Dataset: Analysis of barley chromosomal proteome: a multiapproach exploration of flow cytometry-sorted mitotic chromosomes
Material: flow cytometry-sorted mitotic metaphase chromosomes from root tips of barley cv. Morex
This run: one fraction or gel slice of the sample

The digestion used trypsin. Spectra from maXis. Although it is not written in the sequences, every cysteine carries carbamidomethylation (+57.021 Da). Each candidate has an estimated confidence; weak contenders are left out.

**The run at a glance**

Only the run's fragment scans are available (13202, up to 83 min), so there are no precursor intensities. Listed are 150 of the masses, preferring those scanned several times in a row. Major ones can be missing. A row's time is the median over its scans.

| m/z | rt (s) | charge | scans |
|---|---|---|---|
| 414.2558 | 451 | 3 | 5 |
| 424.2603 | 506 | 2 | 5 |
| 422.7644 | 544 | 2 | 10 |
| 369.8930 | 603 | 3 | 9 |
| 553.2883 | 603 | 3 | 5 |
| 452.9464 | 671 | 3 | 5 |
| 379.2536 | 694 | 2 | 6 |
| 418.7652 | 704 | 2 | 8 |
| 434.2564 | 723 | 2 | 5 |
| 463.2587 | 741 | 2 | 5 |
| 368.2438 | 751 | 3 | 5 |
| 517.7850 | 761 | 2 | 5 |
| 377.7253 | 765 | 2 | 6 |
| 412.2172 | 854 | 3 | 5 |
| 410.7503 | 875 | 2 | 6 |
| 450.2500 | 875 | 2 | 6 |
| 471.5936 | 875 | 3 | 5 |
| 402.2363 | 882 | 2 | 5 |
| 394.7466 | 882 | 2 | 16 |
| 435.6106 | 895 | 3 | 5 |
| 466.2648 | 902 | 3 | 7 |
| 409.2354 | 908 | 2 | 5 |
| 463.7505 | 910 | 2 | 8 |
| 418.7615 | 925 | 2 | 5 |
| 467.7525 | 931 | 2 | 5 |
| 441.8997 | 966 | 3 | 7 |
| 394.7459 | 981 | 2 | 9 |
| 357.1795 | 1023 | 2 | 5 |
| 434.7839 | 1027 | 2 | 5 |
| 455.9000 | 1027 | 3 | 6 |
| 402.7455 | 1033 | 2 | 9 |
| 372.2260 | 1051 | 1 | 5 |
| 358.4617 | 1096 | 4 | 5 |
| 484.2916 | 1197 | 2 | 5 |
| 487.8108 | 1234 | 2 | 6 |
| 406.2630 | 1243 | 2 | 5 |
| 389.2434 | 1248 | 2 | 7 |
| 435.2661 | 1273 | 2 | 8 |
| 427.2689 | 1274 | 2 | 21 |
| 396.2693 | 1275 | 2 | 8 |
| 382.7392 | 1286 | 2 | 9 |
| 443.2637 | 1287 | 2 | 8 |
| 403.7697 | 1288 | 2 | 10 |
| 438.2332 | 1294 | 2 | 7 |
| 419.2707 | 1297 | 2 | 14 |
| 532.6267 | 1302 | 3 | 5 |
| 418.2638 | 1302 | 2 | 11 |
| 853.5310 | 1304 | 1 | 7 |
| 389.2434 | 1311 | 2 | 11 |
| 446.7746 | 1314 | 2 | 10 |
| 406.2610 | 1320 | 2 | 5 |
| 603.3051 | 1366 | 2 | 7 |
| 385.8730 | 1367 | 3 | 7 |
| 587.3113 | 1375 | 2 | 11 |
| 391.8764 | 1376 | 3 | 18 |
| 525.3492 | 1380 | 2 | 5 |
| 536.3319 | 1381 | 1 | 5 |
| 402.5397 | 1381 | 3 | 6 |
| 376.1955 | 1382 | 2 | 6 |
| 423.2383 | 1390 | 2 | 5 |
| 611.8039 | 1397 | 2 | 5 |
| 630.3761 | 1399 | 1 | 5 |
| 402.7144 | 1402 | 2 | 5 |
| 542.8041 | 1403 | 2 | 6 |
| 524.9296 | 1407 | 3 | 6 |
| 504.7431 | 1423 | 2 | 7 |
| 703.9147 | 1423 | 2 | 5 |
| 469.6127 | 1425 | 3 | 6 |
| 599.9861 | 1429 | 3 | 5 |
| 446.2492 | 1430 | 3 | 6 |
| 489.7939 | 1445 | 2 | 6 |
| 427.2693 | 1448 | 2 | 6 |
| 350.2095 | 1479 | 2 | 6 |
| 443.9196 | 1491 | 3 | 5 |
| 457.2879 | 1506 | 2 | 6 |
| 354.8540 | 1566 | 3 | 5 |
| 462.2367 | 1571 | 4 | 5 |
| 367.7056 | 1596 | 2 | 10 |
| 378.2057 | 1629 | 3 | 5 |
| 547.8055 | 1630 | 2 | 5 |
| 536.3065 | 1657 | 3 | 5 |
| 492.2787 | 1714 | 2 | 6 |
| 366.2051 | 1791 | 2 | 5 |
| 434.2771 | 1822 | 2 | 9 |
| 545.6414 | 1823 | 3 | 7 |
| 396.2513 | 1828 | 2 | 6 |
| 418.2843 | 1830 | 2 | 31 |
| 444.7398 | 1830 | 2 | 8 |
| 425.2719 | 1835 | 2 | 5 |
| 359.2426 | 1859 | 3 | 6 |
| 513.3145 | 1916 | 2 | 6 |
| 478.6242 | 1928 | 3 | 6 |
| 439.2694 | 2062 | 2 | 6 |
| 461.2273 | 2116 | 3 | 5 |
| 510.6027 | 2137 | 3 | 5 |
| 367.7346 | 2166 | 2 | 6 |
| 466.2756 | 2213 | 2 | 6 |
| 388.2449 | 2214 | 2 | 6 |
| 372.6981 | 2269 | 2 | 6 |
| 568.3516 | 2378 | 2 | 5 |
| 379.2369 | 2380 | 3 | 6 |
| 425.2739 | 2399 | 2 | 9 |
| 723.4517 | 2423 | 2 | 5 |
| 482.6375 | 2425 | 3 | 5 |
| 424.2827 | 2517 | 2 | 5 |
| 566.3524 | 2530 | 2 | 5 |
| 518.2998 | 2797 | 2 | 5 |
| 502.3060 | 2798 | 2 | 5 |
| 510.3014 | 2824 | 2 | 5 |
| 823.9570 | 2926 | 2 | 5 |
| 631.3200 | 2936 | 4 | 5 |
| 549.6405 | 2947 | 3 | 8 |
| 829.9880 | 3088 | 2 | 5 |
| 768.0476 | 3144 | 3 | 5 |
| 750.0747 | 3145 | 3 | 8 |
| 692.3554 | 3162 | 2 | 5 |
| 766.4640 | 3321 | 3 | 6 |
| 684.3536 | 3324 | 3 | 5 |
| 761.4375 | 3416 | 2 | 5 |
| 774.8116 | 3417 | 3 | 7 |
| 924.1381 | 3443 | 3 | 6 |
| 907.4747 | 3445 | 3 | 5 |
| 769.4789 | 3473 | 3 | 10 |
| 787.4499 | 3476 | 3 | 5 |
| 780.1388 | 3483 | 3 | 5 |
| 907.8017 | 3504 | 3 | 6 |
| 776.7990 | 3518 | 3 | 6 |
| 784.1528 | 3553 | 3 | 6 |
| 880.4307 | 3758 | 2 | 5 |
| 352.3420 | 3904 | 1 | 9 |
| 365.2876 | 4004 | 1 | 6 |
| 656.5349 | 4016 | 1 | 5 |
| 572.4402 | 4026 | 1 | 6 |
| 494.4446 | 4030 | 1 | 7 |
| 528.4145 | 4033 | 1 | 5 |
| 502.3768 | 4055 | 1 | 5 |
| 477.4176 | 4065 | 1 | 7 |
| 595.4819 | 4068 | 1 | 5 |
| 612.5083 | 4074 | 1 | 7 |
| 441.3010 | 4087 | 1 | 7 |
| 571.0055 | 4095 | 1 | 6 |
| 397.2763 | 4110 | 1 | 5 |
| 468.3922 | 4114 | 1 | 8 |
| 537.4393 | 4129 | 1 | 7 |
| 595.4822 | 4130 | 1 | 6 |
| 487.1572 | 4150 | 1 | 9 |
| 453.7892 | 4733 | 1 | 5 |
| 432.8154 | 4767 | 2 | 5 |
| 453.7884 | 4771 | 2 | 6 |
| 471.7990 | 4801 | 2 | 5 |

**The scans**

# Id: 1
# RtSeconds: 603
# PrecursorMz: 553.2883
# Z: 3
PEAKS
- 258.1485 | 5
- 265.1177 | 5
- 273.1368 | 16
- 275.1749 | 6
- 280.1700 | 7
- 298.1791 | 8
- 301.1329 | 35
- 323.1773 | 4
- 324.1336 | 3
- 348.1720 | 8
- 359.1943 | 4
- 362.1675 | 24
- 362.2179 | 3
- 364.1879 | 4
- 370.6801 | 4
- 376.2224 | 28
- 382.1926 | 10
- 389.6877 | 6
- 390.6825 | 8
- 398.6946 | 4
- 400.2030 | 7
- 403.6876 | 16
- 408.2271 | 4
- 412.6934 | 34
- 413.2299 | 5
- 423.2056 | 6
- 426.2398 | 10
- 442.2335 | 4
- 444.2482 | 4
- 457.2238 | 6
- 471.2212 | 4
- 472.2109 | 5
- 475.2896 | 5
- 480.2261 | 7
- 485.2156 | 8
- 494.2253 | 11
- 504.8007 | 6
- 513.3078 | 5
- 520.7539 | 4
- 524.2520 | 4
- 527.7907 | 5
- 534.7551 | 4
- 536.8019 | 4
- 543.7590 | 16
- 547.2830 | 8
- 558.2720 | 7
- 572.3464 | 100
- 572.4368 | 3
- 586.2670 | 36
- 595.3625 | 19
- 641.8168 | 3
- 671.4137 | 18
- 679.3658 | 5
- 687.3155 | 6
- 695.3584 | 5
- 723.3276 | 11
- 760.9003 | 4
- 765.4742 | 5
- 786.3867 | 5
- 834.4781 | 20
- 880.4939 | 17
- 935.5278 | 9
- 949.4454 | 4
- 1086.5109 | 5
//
Candidates, best first: {"HYVGEHTYVPVTQK": "99%"}
Identified fragments:
275.1749 y2
376.2224 y3
475.2896 y4
572.3464 y5
671.4137 y6
834.4781 y7
935.5278 y8
536.8019 y9^2+
679.3658 y12^2+
760.9003 y13^2+
301.1329 b2
400.2030 b3
457.2238 b4
586.2670 b5
723.3276 b6
362.1675 b6^2+
412.6934 b7^2+
494.2253 b8^2+
1086.5109 b9
543.7590 b9^2+
641.8168 b11^2+
258.1485 y2-NH3
359.1943 y3-NH3
527.7907 y9-H2O^2+
382.1926 b3-H2O
403.6876 b7-H2O^2+
485.2156 b8-H2O^2+
534.7551 b9-H2O^2+
273.1368 a2
558.2720 a5
547.2830 parent-H2O^3+
280.1700 internal-PVT-H2O
298.1791 internal-PVT
324.1336 internal-GEH
364.1879 internal-TYV
423.2056 internal-VGEH
426.2398 internal-PVTQ

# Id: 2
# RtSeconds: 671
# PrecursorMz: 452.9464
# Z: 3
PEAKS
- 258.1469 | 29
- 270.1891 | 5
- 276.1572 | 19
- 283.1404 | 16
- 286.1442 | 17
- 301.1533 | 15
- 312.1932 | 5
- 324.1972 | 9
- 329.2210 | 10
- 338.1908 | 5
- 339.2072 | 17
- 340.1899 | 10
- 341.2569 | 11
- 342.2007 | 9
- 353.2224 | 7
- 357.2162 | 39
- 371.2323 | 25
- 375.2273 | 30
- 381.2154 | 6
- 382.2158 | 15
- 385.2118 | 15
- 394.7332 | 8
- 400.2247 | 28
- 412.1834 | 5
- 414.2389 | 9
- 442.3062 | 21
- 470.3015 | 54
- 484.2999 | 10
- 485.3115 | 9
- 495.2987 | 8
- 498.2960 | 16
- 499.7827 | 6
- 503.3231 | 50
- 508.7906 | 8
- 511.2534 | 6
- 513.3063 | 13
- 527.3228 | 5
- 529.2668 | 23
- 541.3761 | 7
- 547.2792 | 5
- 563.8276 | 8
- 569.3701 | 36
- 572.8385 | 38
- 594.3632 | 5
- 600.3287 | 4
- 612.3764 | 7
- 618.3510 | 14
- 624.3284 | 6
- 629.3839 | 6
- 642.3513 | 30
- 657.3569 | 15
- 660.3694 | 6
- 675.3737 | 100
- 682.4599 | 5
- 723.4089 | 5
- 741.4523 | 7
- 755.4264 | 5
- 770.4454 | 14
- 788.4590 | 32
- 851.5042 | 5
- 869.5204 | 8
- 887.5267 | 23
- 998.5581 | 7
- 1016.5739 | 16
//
Candidates, best first: {"VIKEVLGDKVEK": "99%"}
Identified fragments:
276.1572 y2
375.2273 y3
503.3231 y4
618.3510 y5
675.3737 y6
338.1908 y6^2+
788.4590 y7
394.7332 y7^2+
887.5267 y8
1016.5739 y9
508.7906 y9^2+
572.8385 y10^2+
629.3839 y11^2+
341.2569 b3
470.3015 b4
569.3701 b5
682.4599 b6
258.1469 y2-H2O
357.2162 y3-H2O
485.3115 y4-H2O
657.3569 y6-H2O
770.4454 y7-H2O
869.5204 y8-H2O
998.5581 y9-H2O
499.7827 y9-H2O^2+
563.8276 y10-H2O^2+
442.3062 a4
541.3761 a5
286.1442 internal-LGD
301.1533 internal-GDK
353.2224 internal-IKE-H2O
371.2323 internal-IKE
385.2118 internal-VLGD
400.2247 internal-GDKV
414.2389 internal-LGDK

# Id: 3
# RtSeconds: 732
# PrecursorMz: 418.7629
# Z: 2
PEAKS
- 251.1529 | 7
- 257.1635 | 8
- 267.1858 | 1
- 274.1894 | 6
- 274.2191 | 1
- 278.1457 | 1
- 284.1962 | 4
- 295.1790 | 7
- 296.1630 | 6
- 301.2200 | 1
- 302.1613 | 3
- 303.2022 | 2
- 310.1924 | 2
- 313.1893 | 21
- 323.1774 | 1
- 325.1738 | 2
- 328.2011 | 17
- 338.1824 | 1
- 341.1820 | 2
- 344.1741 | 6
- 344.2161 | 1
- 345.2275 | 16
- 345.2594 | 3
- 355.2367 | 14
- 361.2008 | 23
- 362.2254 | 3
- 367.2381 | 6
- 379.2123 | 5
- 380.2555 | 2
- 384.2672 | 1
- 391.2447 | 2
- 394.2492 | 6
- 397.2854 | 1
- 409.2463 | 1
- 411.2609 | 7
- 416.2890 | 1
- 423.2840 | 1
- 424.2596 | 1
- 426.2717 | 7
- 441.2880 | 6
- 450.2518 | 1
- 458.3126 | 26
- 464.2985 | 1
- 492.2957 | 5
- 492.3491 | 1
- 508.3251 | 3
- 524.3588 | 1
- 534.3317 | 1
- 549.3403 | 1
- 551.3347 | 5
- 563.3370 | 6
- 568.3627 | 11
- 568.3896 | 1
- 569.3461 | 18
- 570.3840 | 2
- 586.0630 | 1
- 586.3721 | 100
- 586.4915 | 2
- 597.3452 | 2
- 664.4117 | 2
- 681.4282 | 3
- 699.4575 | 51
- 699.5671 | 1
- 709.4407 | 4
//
Candidates, best first: {"HIQLAVR": "99%"}
Identified fragments:
274.1894 y2
345.2275 y3
458.3126 y4
586.3721 y5
699.4575 y6
251.1529 b2
379.2123 b3
492.2957 b4
563.3370 b5
257.1635 y2-NH3
328.2011 y3-NH3
441.2880 y4-NH3
569.3461 y5-NH3
361.2008 b3-H2O
464.2985 a4
313.1893 internal-QLA
355.2367 internal-IQL
426.2717 internal-IQLA

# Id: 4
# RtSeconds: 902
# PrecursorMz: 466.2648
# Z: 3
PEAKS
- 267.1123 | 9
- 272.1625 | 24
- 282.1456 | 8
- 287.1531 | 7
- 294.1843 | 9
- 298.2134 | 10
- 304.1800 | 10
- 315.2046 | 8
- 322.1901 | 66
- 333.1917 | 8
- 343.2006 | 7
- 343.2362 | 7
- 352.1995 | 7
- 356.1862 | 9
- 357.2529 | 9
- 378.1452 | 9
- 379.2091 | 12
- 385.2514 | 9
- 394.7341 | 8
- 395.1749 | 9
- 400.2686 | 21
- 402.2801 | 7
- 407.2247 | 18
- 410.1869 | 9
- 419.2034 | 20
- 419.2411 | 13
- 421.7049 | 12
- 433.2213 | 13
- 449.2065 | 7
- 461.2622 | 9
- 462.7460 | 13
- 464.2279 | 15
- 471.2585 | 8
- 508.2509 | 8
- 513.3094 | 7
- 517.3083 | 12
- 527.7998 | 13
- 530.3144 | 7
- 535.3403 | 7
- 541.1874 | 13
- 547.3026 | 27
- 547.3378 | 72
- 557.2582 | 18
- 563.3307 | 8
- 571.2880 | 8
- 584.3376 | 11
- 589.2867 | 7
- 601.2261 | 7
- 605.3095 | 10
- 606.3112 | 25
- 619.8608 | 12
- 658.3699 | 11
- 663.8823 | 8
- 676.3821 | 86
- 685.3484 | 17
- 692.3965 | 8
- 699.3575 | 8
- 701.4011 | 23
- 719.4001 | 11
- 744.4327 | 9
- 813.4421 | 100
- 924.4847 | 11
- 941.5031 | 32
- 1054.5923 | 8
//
Candidates, best first: {"ASALIQHEFRPK": "99%"}
Identified fragments:
400.2686 y3
547.3378 y4
676.3821 y5
813.4421 y6
407.2247 y6^2+
941.5031 y7
471.2585 y7^2+
1054.5923 y8
527.7998 y8^2+
619.8608 y10^2+
343.2006 b4
584.3376 b6
530.3144 y4-NH3
658.3699 y5-H2O
924.4847 y7-NH3
462.7460 y7-NH3^2+
352.1995 b7-H2O^2+
315.2046 a4
267.1123 internal-HE
272.1625 internal-SAL
298.2134 internal-ALI
304.1800 internal-FR
379.2091 internal-IQH
433.2213 internal-EFR

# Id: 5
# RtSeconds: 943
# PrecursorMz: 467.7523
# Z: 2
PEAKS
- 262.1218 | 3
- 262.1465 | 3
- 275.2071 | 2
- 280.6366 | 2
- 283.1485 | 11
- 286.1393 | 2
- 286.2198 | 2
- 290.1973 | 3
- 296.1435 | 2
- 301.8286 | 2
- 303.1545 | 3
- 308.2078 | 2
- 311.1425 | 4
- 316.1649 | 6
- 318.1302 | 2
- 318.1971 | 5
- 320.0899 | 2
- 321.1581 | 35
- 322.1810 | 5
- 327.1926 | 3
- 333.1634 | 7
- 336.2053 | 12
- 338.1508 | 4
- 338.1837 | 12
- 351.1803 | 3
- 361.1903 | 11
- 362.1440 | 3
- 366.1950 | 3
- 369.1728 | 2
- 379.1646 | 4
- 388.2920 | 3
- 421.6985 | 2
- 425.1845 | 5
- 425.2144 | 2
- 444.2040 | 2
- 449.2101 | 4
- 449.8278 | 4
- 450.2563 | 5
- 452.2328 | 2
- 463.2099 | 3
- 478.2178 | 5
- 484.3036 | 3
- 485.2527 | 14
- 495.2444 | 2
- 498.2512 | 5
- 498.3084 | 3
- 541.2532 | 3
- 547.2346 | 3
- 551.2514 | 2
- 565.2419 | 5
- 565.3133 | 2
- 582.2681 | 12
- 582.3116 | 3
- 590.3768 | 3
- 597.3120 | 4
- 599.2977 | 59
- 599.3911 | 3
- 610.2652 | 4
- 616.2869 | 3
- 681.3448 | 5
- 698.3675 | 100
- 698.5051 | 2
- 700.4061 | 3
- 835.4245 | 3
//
Candidates, best first: {"VHVNFYR": "99%"}
Identified fragments:
338.1837 y2
485.2527 y3
599.2977 y4
698.3675 y5
835.4245 y6
336.2053 b3
597.3120 b5
321.1581 y2-NH3
582.2681 y4-NH3
681.3448 y5-NH3
318.1971 b3-H2O
308.2078 a3
262.1218 internal-NF
311.1425 internal-FY
351.1803 internal-HVN
361.1903 internal-VNF
425.1845 internal-NFY
498.2512 internal-HVNF

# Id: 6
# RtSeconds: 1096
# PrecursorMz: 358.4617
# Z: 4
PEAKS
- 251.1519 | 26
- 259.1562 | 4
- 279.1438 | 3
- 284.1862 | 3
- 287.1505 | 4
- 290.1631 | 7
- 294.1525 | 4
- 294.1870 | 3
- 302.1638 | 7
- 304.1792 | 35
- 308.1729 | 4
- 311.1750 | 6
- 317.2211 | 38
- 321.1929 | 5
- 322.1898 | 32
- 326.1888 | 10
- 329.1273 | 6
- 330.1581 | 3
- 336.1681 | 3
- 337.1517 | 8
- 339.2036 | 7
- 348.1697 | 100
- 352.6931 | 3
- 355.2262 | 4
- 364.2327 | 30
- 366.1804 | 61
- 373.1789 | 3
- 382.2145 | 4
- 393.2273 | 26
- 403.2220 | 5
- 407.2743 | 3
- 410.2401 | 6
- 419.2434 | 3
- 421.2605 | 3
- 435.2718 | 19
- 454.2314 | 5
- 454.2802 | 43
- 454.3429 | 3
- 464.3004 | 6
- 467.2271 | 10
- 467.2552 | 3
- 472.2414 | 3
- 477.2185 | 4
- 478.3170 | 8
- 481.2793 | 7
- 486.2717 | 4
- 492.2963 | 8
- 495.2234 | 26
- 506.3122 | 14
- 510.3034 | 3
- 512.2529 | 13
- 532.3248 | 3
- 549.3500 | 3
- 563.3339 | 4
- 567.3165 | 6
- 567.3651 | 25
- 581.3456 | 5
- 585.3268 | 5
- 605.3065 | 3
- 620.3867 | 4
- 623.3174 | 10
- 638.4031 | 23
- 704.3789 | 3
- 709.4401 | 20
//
Candidates, best first: {"HLDEKVAALHLGK": "99%"}
Identified fragments:
317.2211 y3
454.2802 y4
567.3651 y5
284.1862 y5^2+
638.4031 y6
709.4401 y7
355.2262 y7^2+
251.1519 b2
366.1804 b3
495.2234 b4
623.3174 b5
348.1697 b3-H2O
605.3065 b5-H2O
704.3789 b6-H2O
352.6931 b6-H2O^2+
467.2271 a4
308.1729 internal-HLG
322.1898 internal-ALH
393.2273 internal-AALH
421.2605 internal-LHLG
435.2718 internal-ALHL
472.2414 internal-DEKV

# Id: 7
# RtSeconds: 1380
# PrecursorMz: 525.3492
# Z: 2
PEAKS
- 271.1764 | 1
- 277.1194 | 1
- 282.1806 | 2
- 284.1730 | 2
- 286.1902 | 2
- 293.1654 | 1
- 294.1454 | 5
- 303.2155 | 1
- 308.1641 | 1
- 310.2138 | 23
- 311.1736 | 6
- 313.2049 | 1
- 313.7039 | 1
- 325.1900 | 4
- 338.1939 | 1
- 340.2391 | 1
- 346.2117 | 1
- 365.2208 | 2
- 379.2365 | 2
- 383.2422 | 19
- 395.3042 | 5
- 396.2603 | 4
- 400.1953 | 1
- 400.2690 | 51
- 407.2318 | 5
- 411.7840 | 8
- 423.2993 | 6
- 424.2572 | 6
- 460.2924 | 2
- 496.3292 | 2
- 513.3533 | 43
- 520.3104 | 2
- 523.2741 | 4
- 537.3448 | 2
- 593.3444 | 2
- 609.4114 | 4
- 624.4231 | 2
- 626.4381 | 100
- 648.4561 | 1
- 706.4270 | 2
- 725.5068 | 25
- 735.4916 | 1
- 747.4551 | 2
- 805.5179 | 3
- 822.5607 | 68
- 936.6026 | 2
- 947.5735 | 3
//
Candidates, best first: {"INPVLLPKR": "99%"}
Identified fragments:
303.2155 y2
400.2690 y3
513.3533 y4
626.4381 y5
725.5068 y6
822.5607 y7
411.7840 y7^2+
936.6026 y8
325.1900 b3
424.2572 b4
537.3448 b5
286.1902 y2-NH3
383.2422 y3-NH3
496.3292 y4-NH3
609.4114 y5-NH3
460.2924 y8-NH3^2+
308.1641 b3-NH3
407.2318 b4-NH3
520.3104 b5-NH3
396.2603 a4
310.2138 internal-PVL
311.1736 internal-NPV
423.2993 internal-PVLL

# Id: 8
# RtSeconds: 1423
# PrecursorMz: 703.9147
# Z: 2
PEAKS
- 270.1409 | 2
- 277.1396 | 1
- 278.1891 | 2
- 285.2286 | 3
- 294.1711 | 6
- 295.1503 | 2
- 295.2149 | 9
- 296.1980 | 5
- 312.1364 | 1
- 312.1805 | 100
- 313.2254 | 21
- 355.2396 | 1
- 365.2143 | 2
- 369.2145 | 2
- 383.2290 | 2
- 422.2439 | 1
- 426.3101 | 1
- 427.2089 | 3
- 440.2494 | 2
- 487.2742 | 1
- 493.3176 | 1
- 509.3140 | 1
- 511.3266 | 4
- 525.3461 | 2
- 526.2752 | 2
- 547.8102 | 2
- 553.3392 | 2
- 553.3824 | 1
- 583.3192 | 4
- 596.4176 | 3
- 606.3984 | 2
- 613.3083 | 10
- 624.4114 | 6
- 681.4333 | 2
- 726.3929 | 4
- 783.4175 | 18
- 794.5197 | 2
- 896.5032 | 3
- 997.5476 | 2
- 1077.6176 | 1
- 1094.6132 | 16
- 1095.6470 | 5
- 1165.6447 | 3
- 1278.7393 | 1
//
Candidates, best first: {"KLAPTIGISVDHR": "99%"}
Identified fragments:
312.1805 y2
427.2089 y3
526.2752 y4
613.3083 y5
726.3929 y6
783.4175 y7
896.5032 y8
997.5476 y9
1094.6132 y10
547.8102 y10^2+
1165.6447 y11
583.3192 y11^2+
1278.7393 y12
313.2254 b3
511.3266 b5
624.4114 b6
681.4333 b7
794.5197 b8
1095.6470 b11
294.1711 y2-H2O
295.1503 y2-NH3
295.2149 b3-H2O
296.1980 b3-NH3
493.3176 b5-H2O
606.3984 b6-H2O
285.2286 a3
596.4176 a6
369.2145 internal-PTIG
383.2290 internal-LAPT

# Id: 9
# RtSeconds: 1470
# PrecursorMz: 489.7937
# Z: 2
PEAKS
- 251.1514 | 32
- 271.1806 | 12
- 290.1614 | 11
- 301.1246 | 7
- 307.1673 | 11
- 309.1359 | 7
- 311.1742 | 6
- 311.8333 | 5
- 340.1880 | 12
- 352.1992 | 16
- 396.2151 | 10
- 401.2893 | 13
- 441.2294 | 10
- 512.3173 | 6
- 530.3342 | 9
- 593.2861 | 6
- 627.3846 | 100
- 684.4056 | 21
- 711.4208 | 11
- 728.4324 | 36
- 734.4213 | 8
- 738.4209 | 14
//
Candidates, best first: {"IHTPELLR": "99%"}
Identified fragments:
401.2893 y3
530.3342 y4
627.3846 y5
728.4324 y6
251.1514 b2
352.1992 b3
271.1806 y2-NH3
512.3173 y4-H2O
340.1880 internal-PEL

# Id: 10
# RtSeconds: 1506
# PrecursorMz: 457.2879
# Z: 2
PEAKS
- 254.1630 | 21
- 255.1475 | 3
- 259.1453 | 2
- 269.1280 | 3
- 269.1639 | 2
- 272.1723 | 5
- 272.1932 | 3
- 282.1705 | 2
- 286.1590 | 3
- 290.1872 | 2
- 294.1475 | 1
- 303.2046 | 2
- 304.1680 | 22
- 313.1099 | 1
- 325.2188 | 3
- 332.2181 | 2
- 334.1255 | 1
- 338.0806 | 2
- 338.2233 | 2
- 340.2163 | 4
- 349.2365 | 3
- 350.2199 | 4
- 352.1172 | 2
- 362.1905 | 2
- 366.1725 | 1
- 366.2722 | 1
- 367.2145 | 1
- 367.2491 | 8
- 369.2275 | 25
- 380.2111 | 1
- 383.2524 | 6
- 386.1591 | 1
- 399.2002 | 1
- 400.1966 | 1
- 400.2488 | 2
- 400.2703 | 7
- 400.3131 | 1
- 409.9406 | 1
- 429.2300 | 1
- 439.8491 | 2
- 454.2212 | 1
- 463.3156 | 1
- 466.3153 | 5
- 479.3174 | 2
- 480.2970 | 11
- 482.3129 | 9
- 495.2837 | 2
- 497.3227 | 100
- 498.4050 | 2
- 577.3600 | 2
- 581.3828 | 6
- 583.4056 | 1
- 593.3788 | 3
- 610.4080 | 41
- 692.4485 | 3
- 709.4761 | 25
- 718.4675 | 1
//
Candidates, best first: {"GFVLPRPK": "99%"}
Identified fragments:
400.2703 y3
497.3227 y4
610.4080 y5
709.4761 y6
304.1680 b3
480.2970 y4-NH3
593.3788 y5-NH3
692.4485 y6-NH3
286.1590 b3-H2O
254.1630 internal-PR
367.2491 internal-LPR
466.3153 internal-VLPR

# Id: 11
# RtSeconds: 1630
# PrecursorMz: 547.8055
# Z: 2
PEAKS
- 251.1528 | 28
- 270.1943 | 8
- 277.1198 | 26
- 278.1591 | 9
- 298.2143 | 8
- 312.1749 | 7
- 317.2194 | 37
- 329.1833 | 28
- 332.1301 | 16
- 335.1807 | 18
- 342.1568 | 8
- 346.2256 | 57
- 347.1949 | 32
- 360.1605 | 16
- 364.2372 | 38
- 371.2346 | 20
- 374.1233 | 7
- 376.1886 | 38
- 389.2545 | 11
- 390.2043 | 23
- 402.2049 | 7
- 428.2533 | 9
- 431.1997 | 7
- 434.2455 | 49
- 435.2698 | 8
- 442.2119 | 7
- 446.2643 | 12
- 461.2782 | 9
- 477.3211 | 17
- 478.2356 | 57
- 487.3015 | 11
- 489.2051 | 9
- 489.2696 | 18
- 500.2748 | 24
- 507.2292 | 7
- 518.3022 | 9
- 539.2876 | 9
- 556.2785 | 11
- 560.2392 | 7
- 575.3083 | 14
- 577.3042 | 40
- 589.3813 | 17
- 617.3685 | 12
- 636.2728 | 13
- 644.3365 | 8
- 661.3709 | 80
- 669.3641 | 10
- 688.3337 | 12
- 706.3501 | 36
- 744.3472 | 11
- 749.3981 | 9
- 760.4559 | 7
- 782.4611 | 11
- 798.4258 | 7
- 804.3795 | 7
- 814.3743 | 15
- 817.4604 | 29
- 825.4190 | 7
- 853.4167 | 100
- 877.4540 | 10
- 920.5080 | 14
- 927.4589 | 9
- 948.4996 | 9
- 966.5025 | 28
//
Candidates, best first: {"KLFEVMEAK": "99%"}
Identified fragments:
347.1949 y3
478.2356 y4
577.3042 y5
706.3501 y6
853.4167 y7
966.5025 y8
389.2545 b3
518.3022 b4
617.3685 b5
877.4540 b7
948.4996 b8
329.1833 y3-H2O
688.3337 y6-H2O
539.2876 parent-NH3^2+
332.1301 internal-MEA
360.1605 internal-EVM
376.1886 internal-FEV
390.2043 internal-LFE
431.1997 internal-VMEA
489.2051 internal-EVME
507.2292 internal-FEVM
Probable co-eluting peptide: IRIYDVGMK [z=2] - b2 270.1943, y4 434.2455, b5 661.3709, b7 817.4604, y7 825.4190

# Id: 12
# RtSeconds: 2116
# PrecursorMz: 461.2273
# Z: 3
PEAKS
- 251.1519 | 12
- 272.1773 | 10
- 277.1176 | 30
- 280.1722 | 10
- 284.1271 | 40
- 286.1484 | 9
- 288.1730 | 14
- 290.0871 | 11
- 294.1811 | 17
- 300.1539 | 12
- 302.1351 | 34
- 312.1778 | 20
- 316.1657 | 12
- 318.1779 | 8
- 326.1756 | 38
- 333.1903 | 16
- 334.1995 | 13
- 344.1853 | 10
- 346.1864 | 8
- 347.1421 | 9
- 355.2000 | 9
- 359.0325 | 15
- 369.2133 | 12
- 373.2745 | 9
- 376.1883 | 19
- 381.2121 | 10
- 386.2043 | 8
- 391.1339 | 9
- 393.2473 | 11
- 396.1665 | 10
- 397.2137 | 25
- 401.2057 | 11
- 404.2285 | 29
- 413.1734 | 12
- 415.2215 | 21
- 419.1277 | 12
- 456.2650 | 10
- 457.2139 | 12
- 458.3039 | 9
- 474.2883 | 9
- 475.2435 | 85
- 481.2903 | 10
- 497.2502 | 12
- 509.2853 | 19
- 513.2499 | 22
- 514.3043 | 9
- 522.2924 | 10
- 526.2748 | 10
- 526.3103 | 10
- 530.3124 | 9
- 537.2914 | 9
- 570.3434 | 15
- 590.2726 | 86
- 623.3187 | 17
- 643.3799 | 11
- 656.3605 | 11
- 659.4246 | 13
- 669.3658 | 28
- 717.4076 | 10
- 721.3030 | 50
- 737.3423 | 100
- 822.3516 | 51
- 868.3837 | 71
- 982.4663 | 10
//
Candidates, best first: {"VAETLMFDYHR": "99%"}
Identified fragments:
312.1778 y2
475.2435 y3
590.2726 y4
737.3423 y5
868.3837 y6
300.1539 b3
401.2057 b4
284.1271 internal-AET-H2O
302.1351 internal-AET
326.1756 internal-ETL-H2O
344.1853 internal-ETL
415.2215 internal-AETL

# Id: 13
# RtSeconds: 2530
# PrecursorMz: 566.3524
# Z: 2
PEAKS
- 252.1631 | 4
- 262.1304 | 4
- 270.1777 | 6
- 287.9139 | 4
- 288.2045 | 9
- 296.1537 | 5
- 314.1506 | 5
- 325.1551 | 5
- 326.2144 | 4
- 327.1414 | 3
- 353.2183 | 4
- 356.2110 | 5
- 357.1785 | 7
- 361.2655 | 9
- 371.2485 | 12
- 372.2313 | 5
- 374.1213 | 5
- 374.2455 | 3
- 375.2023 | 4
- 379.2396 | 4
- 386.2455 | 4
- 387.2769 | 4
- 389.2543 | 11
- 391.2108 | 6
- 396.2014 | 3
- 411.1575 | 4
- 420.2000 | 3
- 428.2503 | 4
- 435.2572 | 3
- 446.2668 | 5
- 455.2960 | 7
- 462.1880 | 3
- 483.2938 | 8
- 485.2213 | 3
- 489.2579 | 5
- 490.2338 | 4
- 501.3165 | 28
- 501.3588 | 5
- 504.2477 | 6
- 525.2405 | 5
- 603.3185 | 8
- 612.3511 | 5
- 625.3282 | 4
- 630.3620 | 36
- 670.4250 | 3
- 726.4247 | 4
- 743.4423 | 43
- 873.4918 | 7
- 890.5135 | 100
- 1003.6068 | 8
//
Candidates, best first: {"KIFLENVIR": "99%"}
Identified fragments:
288.2045 y2
387.2769 y3
501.3165 y4
630.3620 y5
743.4423 y6
372.2313 y6^2+
890.5135 y7
1003.6068 y8
389.2543 b3
612.3511 y5-H2O
726.4247 y6-NH3
873.4918 y7-NH3
371.2485 b3-H2O
361.2655 a3
357.1785 internal-LEN
374.2455 internal-IFL
504.2477 internal-FLEN

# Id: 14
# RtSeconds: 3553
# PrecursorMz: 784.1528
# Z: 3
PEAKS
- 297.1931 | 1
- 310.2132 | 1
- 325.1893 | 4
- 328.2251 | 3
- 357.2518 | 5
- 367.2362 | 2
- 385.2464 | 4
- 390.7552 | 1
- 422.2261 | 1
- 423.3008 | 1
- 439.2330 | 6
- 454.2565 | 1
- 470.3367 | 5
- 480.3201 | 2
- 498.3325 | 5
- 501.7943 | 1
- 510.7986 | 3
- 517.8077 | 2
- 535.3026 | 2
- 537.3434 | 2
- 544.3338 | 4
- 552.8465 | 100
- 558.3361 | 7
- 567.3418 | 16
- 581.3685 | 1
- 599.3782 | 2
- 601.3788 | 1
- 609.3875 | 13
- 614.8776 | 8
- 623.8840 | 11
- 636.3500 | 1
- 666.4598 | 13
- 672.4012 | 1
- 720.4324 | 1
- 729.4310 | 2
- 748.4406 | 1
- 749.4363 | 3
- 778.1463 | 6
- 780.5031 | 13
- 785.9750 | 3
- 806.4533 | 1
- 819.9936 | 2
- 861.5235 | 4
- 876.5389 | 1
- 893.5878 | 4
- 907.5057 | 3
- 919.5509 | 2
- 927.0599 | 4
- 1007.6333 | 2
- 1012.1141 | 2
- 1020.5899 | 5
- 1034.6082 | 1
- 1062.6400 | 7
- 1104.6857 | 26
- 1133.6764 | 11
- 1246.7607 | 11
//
Candidates, best first: {"LLTGITIAHGGVIPNINPVLLPK": "99%"}
Identified fragments:
357.2518 y3
470.3367 y4
666.4598 y6
780.5031 y7
390.7552 y7^2+
893.5878 y8
1007.6333 y9
1104.6857 y10
552.8465 y10^2+
609.3875 y11^2+
819.9936 y16^2+
876.5389 y17^2+
927.0599 y18^2+
1012.1141 y20^2+
1062.6400 y21^2+
328.2251 b3
385.2464 b4
498.3325 b5
599.3782 b6
1034.6082 b11
517.8077 b11^2+
1133.6764 b12
567.3418 b12^2+
1246.7607 b13
623.8840 b13^2+
729.4310 b15^2+
785.9750 b16^2+
544.3338 y10-NH3^2+
310.2132 b3-H2O
367.2362 b4-H2O
480.3201 b5-H2O
581.3685 b6-H2O
558.3361 b12-H2O^2+
614.8776 b13-H2O^2+
720.4324 b15-H2O^2+
778.1463 parent-H2O^3+
325.1893 internal-IPN
423.3008 internal-PVLL
439.2330 internal-PNIN

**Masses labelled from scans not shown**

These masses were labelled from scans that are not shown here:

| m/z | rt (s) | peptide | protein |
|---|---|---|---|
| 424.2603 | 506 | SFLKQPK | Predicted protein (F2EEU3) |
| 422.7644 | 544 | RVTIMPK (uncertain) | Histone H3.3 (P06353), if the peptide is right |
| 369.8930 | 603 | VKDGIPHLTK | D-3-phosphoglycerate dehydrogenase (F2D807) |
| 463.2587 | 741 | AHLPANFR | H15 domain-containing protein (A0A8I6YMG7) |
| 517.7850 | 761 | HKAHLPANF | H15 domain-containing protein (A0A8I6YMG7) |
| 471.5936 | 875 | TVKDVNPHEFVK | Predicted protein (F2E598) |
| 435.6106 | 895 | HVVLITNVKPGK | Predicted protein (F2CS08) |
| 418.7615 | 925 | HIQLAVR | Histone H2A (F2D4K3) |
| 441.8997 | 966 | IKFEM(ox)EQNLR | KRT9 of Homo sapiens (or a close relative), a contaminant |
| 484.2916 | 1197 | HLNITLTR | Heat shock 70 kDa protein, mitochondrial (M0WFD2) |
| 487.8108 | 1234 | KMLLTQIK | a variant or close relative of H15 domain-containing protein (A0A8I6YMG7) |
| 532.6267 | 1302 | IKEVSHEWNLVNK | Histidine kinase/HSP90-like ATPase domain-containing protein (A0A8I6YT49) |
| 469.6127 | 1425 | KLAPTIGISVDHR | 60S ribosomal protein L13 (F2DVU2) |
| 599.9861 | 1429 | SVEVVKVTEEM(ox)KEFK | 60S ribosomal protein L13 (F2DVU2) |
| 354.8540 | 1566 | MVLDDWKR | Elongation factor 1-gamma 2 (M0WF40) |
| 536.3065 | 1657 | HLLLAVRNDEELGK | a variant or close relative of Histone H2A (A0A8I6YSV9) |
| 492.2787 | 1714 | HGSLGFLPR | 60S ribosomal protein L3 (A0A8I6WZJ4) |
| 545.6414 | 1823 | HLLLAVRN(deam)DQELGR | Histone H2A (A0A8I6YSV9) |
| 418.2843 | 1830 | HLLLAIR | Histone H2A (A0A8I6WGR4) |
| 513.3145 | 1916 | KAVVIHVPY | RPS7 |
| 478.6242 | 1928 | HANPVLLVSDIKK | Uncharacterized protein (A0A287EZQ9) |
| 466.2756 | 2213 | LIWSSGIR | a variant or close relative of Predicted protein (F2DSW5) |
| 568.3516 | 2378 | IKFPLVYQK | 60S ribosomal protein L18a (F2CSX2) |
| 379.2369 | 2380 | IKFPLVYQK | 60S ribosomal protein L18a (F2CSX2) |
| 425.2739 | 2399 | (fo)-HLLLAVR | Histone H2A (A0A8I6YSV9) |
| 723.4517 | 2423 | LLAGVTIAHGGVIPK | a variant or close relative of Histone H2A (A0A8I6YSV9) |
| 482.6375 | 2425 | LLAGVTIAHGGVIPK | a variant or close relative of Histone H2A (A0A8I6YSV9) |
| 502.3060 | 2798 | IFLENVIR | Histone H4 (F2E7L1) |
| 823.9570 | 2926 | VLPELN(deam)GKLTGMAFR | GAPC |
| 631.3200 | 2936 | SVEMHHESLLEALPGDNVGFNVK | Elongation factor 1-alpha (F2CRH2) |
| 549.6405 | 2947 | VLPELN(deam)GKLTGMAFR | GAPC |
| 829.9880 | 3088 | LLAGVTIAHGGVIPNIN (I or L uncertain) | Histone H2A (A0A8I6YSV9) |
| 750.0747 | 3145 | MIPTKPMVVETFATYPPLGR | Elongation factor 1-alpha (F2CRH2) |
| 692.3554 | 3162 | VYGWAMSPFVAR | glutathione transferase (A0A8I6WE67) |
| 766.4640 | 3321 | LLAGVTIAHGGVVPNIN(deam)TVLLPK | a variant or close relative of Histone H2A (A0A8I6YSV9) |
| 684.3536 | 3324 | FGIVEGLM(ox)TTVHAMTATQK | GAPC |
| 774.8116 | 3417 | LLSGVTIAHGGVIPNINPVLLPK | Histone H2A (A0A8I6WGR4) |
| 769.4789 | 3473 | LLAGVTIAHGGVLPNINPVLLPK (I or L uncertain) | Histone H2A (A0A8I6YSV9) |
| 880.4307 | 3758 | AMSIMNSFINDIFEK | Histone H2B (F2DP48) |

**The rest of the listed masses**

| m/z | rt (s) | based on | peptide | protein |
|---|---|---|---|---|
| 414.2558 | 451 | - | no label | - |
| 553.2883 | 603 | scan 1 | HYVGEHTYVPVTQK | Phytepsin (P42210) |
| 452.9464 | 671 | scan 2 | VIKEVLGDKVEK | Histidine kinase/HSP90-like ATPase domain-containing protein (A0A8I6YT49) |
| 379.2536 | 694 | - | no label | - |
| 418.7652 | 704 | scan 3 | HIQLAVR | Histone H2A (F2D4K3) |
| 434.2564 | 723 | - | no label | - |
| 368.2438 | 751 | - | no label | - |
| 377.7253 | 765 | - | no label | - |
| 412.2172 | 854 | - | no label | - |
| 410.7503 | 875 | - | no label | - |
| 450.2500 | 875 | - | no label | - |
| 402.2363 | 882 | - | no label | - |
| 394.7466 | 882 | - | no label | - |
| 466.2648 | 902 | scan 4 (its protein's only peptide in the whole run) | ASALIQHEFRPK | Uncharacterized protein (A0A8I6YCM3) (rests on one peptide) |
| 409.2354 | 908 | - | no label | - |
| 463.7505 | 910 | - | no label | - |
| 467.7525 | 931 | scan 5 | VHVNFYR | 30S ribosomal protein S4, chloroplastic (F2D702) |
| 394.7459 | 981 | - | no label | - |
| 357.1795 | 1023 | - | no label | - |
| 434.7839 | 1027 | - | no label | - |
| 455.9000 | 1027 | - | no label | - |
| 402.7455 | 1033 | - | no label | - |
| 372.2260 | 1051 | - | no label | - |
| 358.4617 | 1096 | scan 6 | HLDEKVAALHLGK | Adenosylhomocysteinase (A0A8I6X7P9) |
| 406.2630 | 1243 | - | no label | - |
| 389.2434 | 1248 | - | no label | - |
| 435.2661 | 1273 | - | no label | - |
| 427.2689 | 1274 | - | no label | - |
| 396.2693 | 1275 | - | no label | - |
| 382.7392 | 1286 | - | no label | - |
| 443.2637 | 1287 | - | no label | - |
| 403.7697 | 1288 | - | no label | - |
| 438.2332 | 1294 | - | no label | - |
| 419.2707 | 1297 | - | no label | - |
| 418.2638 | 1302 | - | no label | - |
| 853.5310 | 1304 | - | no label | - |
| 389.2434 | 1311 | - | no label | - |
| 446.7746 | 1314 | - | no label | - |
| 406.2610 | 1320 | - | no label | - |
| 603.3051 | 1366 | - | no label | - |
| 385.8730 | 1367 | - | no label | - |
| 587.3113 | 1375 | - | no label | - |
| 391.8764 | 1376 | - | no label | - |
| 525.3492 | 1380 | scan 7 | INPVLLPKR | Histone H2A (A0A8I6YSV9) |
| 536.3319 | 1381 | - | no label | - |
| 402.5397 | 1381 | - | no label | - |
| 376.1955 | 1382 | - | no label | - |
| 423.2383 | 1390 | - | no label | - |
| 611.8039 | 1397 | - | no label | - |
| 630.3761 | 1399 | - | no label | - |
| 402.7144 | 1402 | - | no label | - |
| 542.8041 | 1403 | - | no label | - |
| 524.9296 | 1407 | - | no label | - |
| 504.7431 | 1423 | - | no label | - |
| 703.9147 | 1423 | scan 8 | KLAPTIGISVDHR | 60S ribosomal protein L13 (F2DVU2) |
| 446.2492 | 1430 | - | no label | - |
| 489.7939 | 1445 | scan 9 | IHTPELLR | aspartate--tRNA ligase (F2DVI5) |
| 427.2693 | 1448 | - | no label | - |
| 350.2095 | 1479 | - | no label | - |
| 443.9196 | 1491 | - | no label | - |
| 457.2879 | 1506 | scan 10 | GFVLPRPK | Predicted protein (F2D4A4) |
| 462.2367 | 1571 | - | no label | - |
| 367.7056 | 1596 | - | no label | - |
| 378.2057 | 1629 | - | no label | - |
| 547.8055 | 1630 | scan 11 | KLFEVMEAK | Uridine 5'-monophosphate synthase (F2E520) |
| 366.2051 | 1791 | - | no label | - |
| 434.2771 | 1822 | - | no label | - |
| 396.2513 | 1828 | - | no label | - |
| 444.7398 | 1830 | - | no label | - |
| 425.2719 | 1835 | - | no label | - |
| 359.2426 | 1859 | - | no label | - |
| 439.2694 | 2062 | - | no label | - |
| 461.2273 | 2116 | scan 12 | VAETLMFDYHR | UDP-glucuronate decarboxylase (F2D5Z0) |
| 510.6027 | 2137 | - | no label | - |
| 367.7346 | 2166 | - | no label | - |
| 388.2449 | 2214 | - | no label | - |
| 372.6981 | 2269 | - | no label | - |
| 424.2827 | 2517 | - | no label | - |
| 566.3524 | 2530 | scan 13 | KIFLENVIR | Histone H4 (F2E7L1) |
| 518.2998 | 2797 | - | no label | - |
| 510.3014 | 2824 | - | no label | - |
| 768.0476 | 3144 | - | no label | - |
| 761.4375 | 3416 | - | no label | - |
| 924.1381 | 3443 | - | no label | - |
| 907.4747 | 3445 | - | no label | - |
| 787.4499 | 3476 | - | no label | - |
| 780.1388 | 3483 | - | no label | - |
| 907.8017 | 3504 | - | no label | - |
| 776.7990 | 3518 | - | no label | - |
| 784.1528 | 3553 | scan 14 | LLTGITIAHGGVIPNINPVLLPK | Histone H2A (A0A8I6XRZ9) |
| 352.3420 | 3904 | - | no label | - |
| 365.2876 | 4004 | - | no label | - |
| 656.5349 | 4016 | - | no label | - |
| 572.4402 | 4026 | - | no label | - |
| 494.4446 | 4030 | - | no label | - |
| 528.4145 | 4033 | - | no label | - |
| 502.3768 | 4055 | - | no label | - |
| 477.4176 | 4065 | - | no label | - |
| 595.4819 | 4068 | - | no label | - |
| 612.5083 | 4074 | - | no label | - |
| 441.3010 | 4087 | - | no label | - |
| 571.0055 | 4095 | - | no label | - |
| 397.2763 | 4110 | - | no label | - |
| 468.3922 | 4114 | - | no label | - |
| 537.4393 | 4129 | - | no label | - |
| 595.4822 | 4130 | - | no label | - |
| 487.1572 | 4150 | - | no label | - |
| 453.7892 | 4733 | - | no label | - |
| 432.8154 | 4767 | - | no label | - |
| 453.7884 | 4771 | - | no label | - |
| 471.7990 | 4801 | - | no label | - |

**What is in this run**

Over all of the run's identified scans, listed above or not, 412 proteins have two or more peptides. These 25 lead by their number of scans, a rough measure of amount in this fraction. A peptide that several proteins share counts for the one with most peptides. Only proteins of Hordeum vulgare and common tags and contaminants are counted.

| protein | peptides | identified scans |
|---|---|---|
| Histone H2A (LOC123413589, A0A8I6YSV9) | 23 | 160 |
| Histone H2B (F2DP48) | 20 | 64 |
| Elongation factor 1-alpha (LOC123448935, F2CRH2) | 21 | 52 |
| Histone H2A (LOC123448093, A0A8I6WGR4) | 6 | 48 |
| Uncharacterized protein (LOC123453181, A0A287SV31) | 20 | 43 |
| Histone H4 (F2E7L1) | 15 | 40 |
| Heat shock cognate 70 kDa protein (LOC123402646, A0A8I7BHK8) | 16 | 38 |
| Glyceraldehyde-3-phosphate dehydrogenase 2, cytosolic (GAPC, P08477) | 13 | 34 |
| 5-methyltetrahydropteroyltriglutamate--homocysteine S-methyltransferase (LOC123397666, A0A8I6XN02) | 18 | 32 |
| Histidine kinase/HSP90-like ATPase domain-containing protein (LOC123399297, A0A8I6YT49) | 20 | 31 |
| Histone H2A (LOC123425799, F2D4K3) | 5 | 28 |
| DNA topoisomerase 2 (LOC123401725, A0A8I6YCV4) | 16 | 27 |
| Predicted protein (F2D4A4) | 14 | 27 |
| ATP synthase subunit beta (LOC123449418, A0A8I6W7Y2) | 9 | 26 |
| Adenosylhomocysteinase (LOC123428026, A0A8I6X7P9) | 11 | 24 |
| 40S ribosomal protein S4 (F2DIR3) | 13 | 23 |
| H15 domain-containing protein (LOC123452756, A0A8I6YMG7) | 12 | 23 |
| Histone H2A (LOC123429101, F2CXB8) | 4 | 23 |
| Keratin, type I cytoskeletal 9 (KRT9, P35527, Homo sapiens), a common contaminant | 4 | 22 |
| Lipoxygenase (LOC123452148, F2CWD2) | 17 | 21 |
| UDP-glucose 6-dehydrogenase (F2EG68) | 11 | 21 |
| Tubulin alpha-2 chain (TUBA2, Q96460) | 9 | 21 |
| 60S ribosomal protein L13 (F2DVU2) | 8 | 21 |
| Peptidyl-prolyl cis-trans isomerase (LOC123402860, A0A8I6Y1Y4) | 5 | 21 |
| Elongation factor 1-gamma 2 (LOC123411776, M0WF40) | 10 | 20 |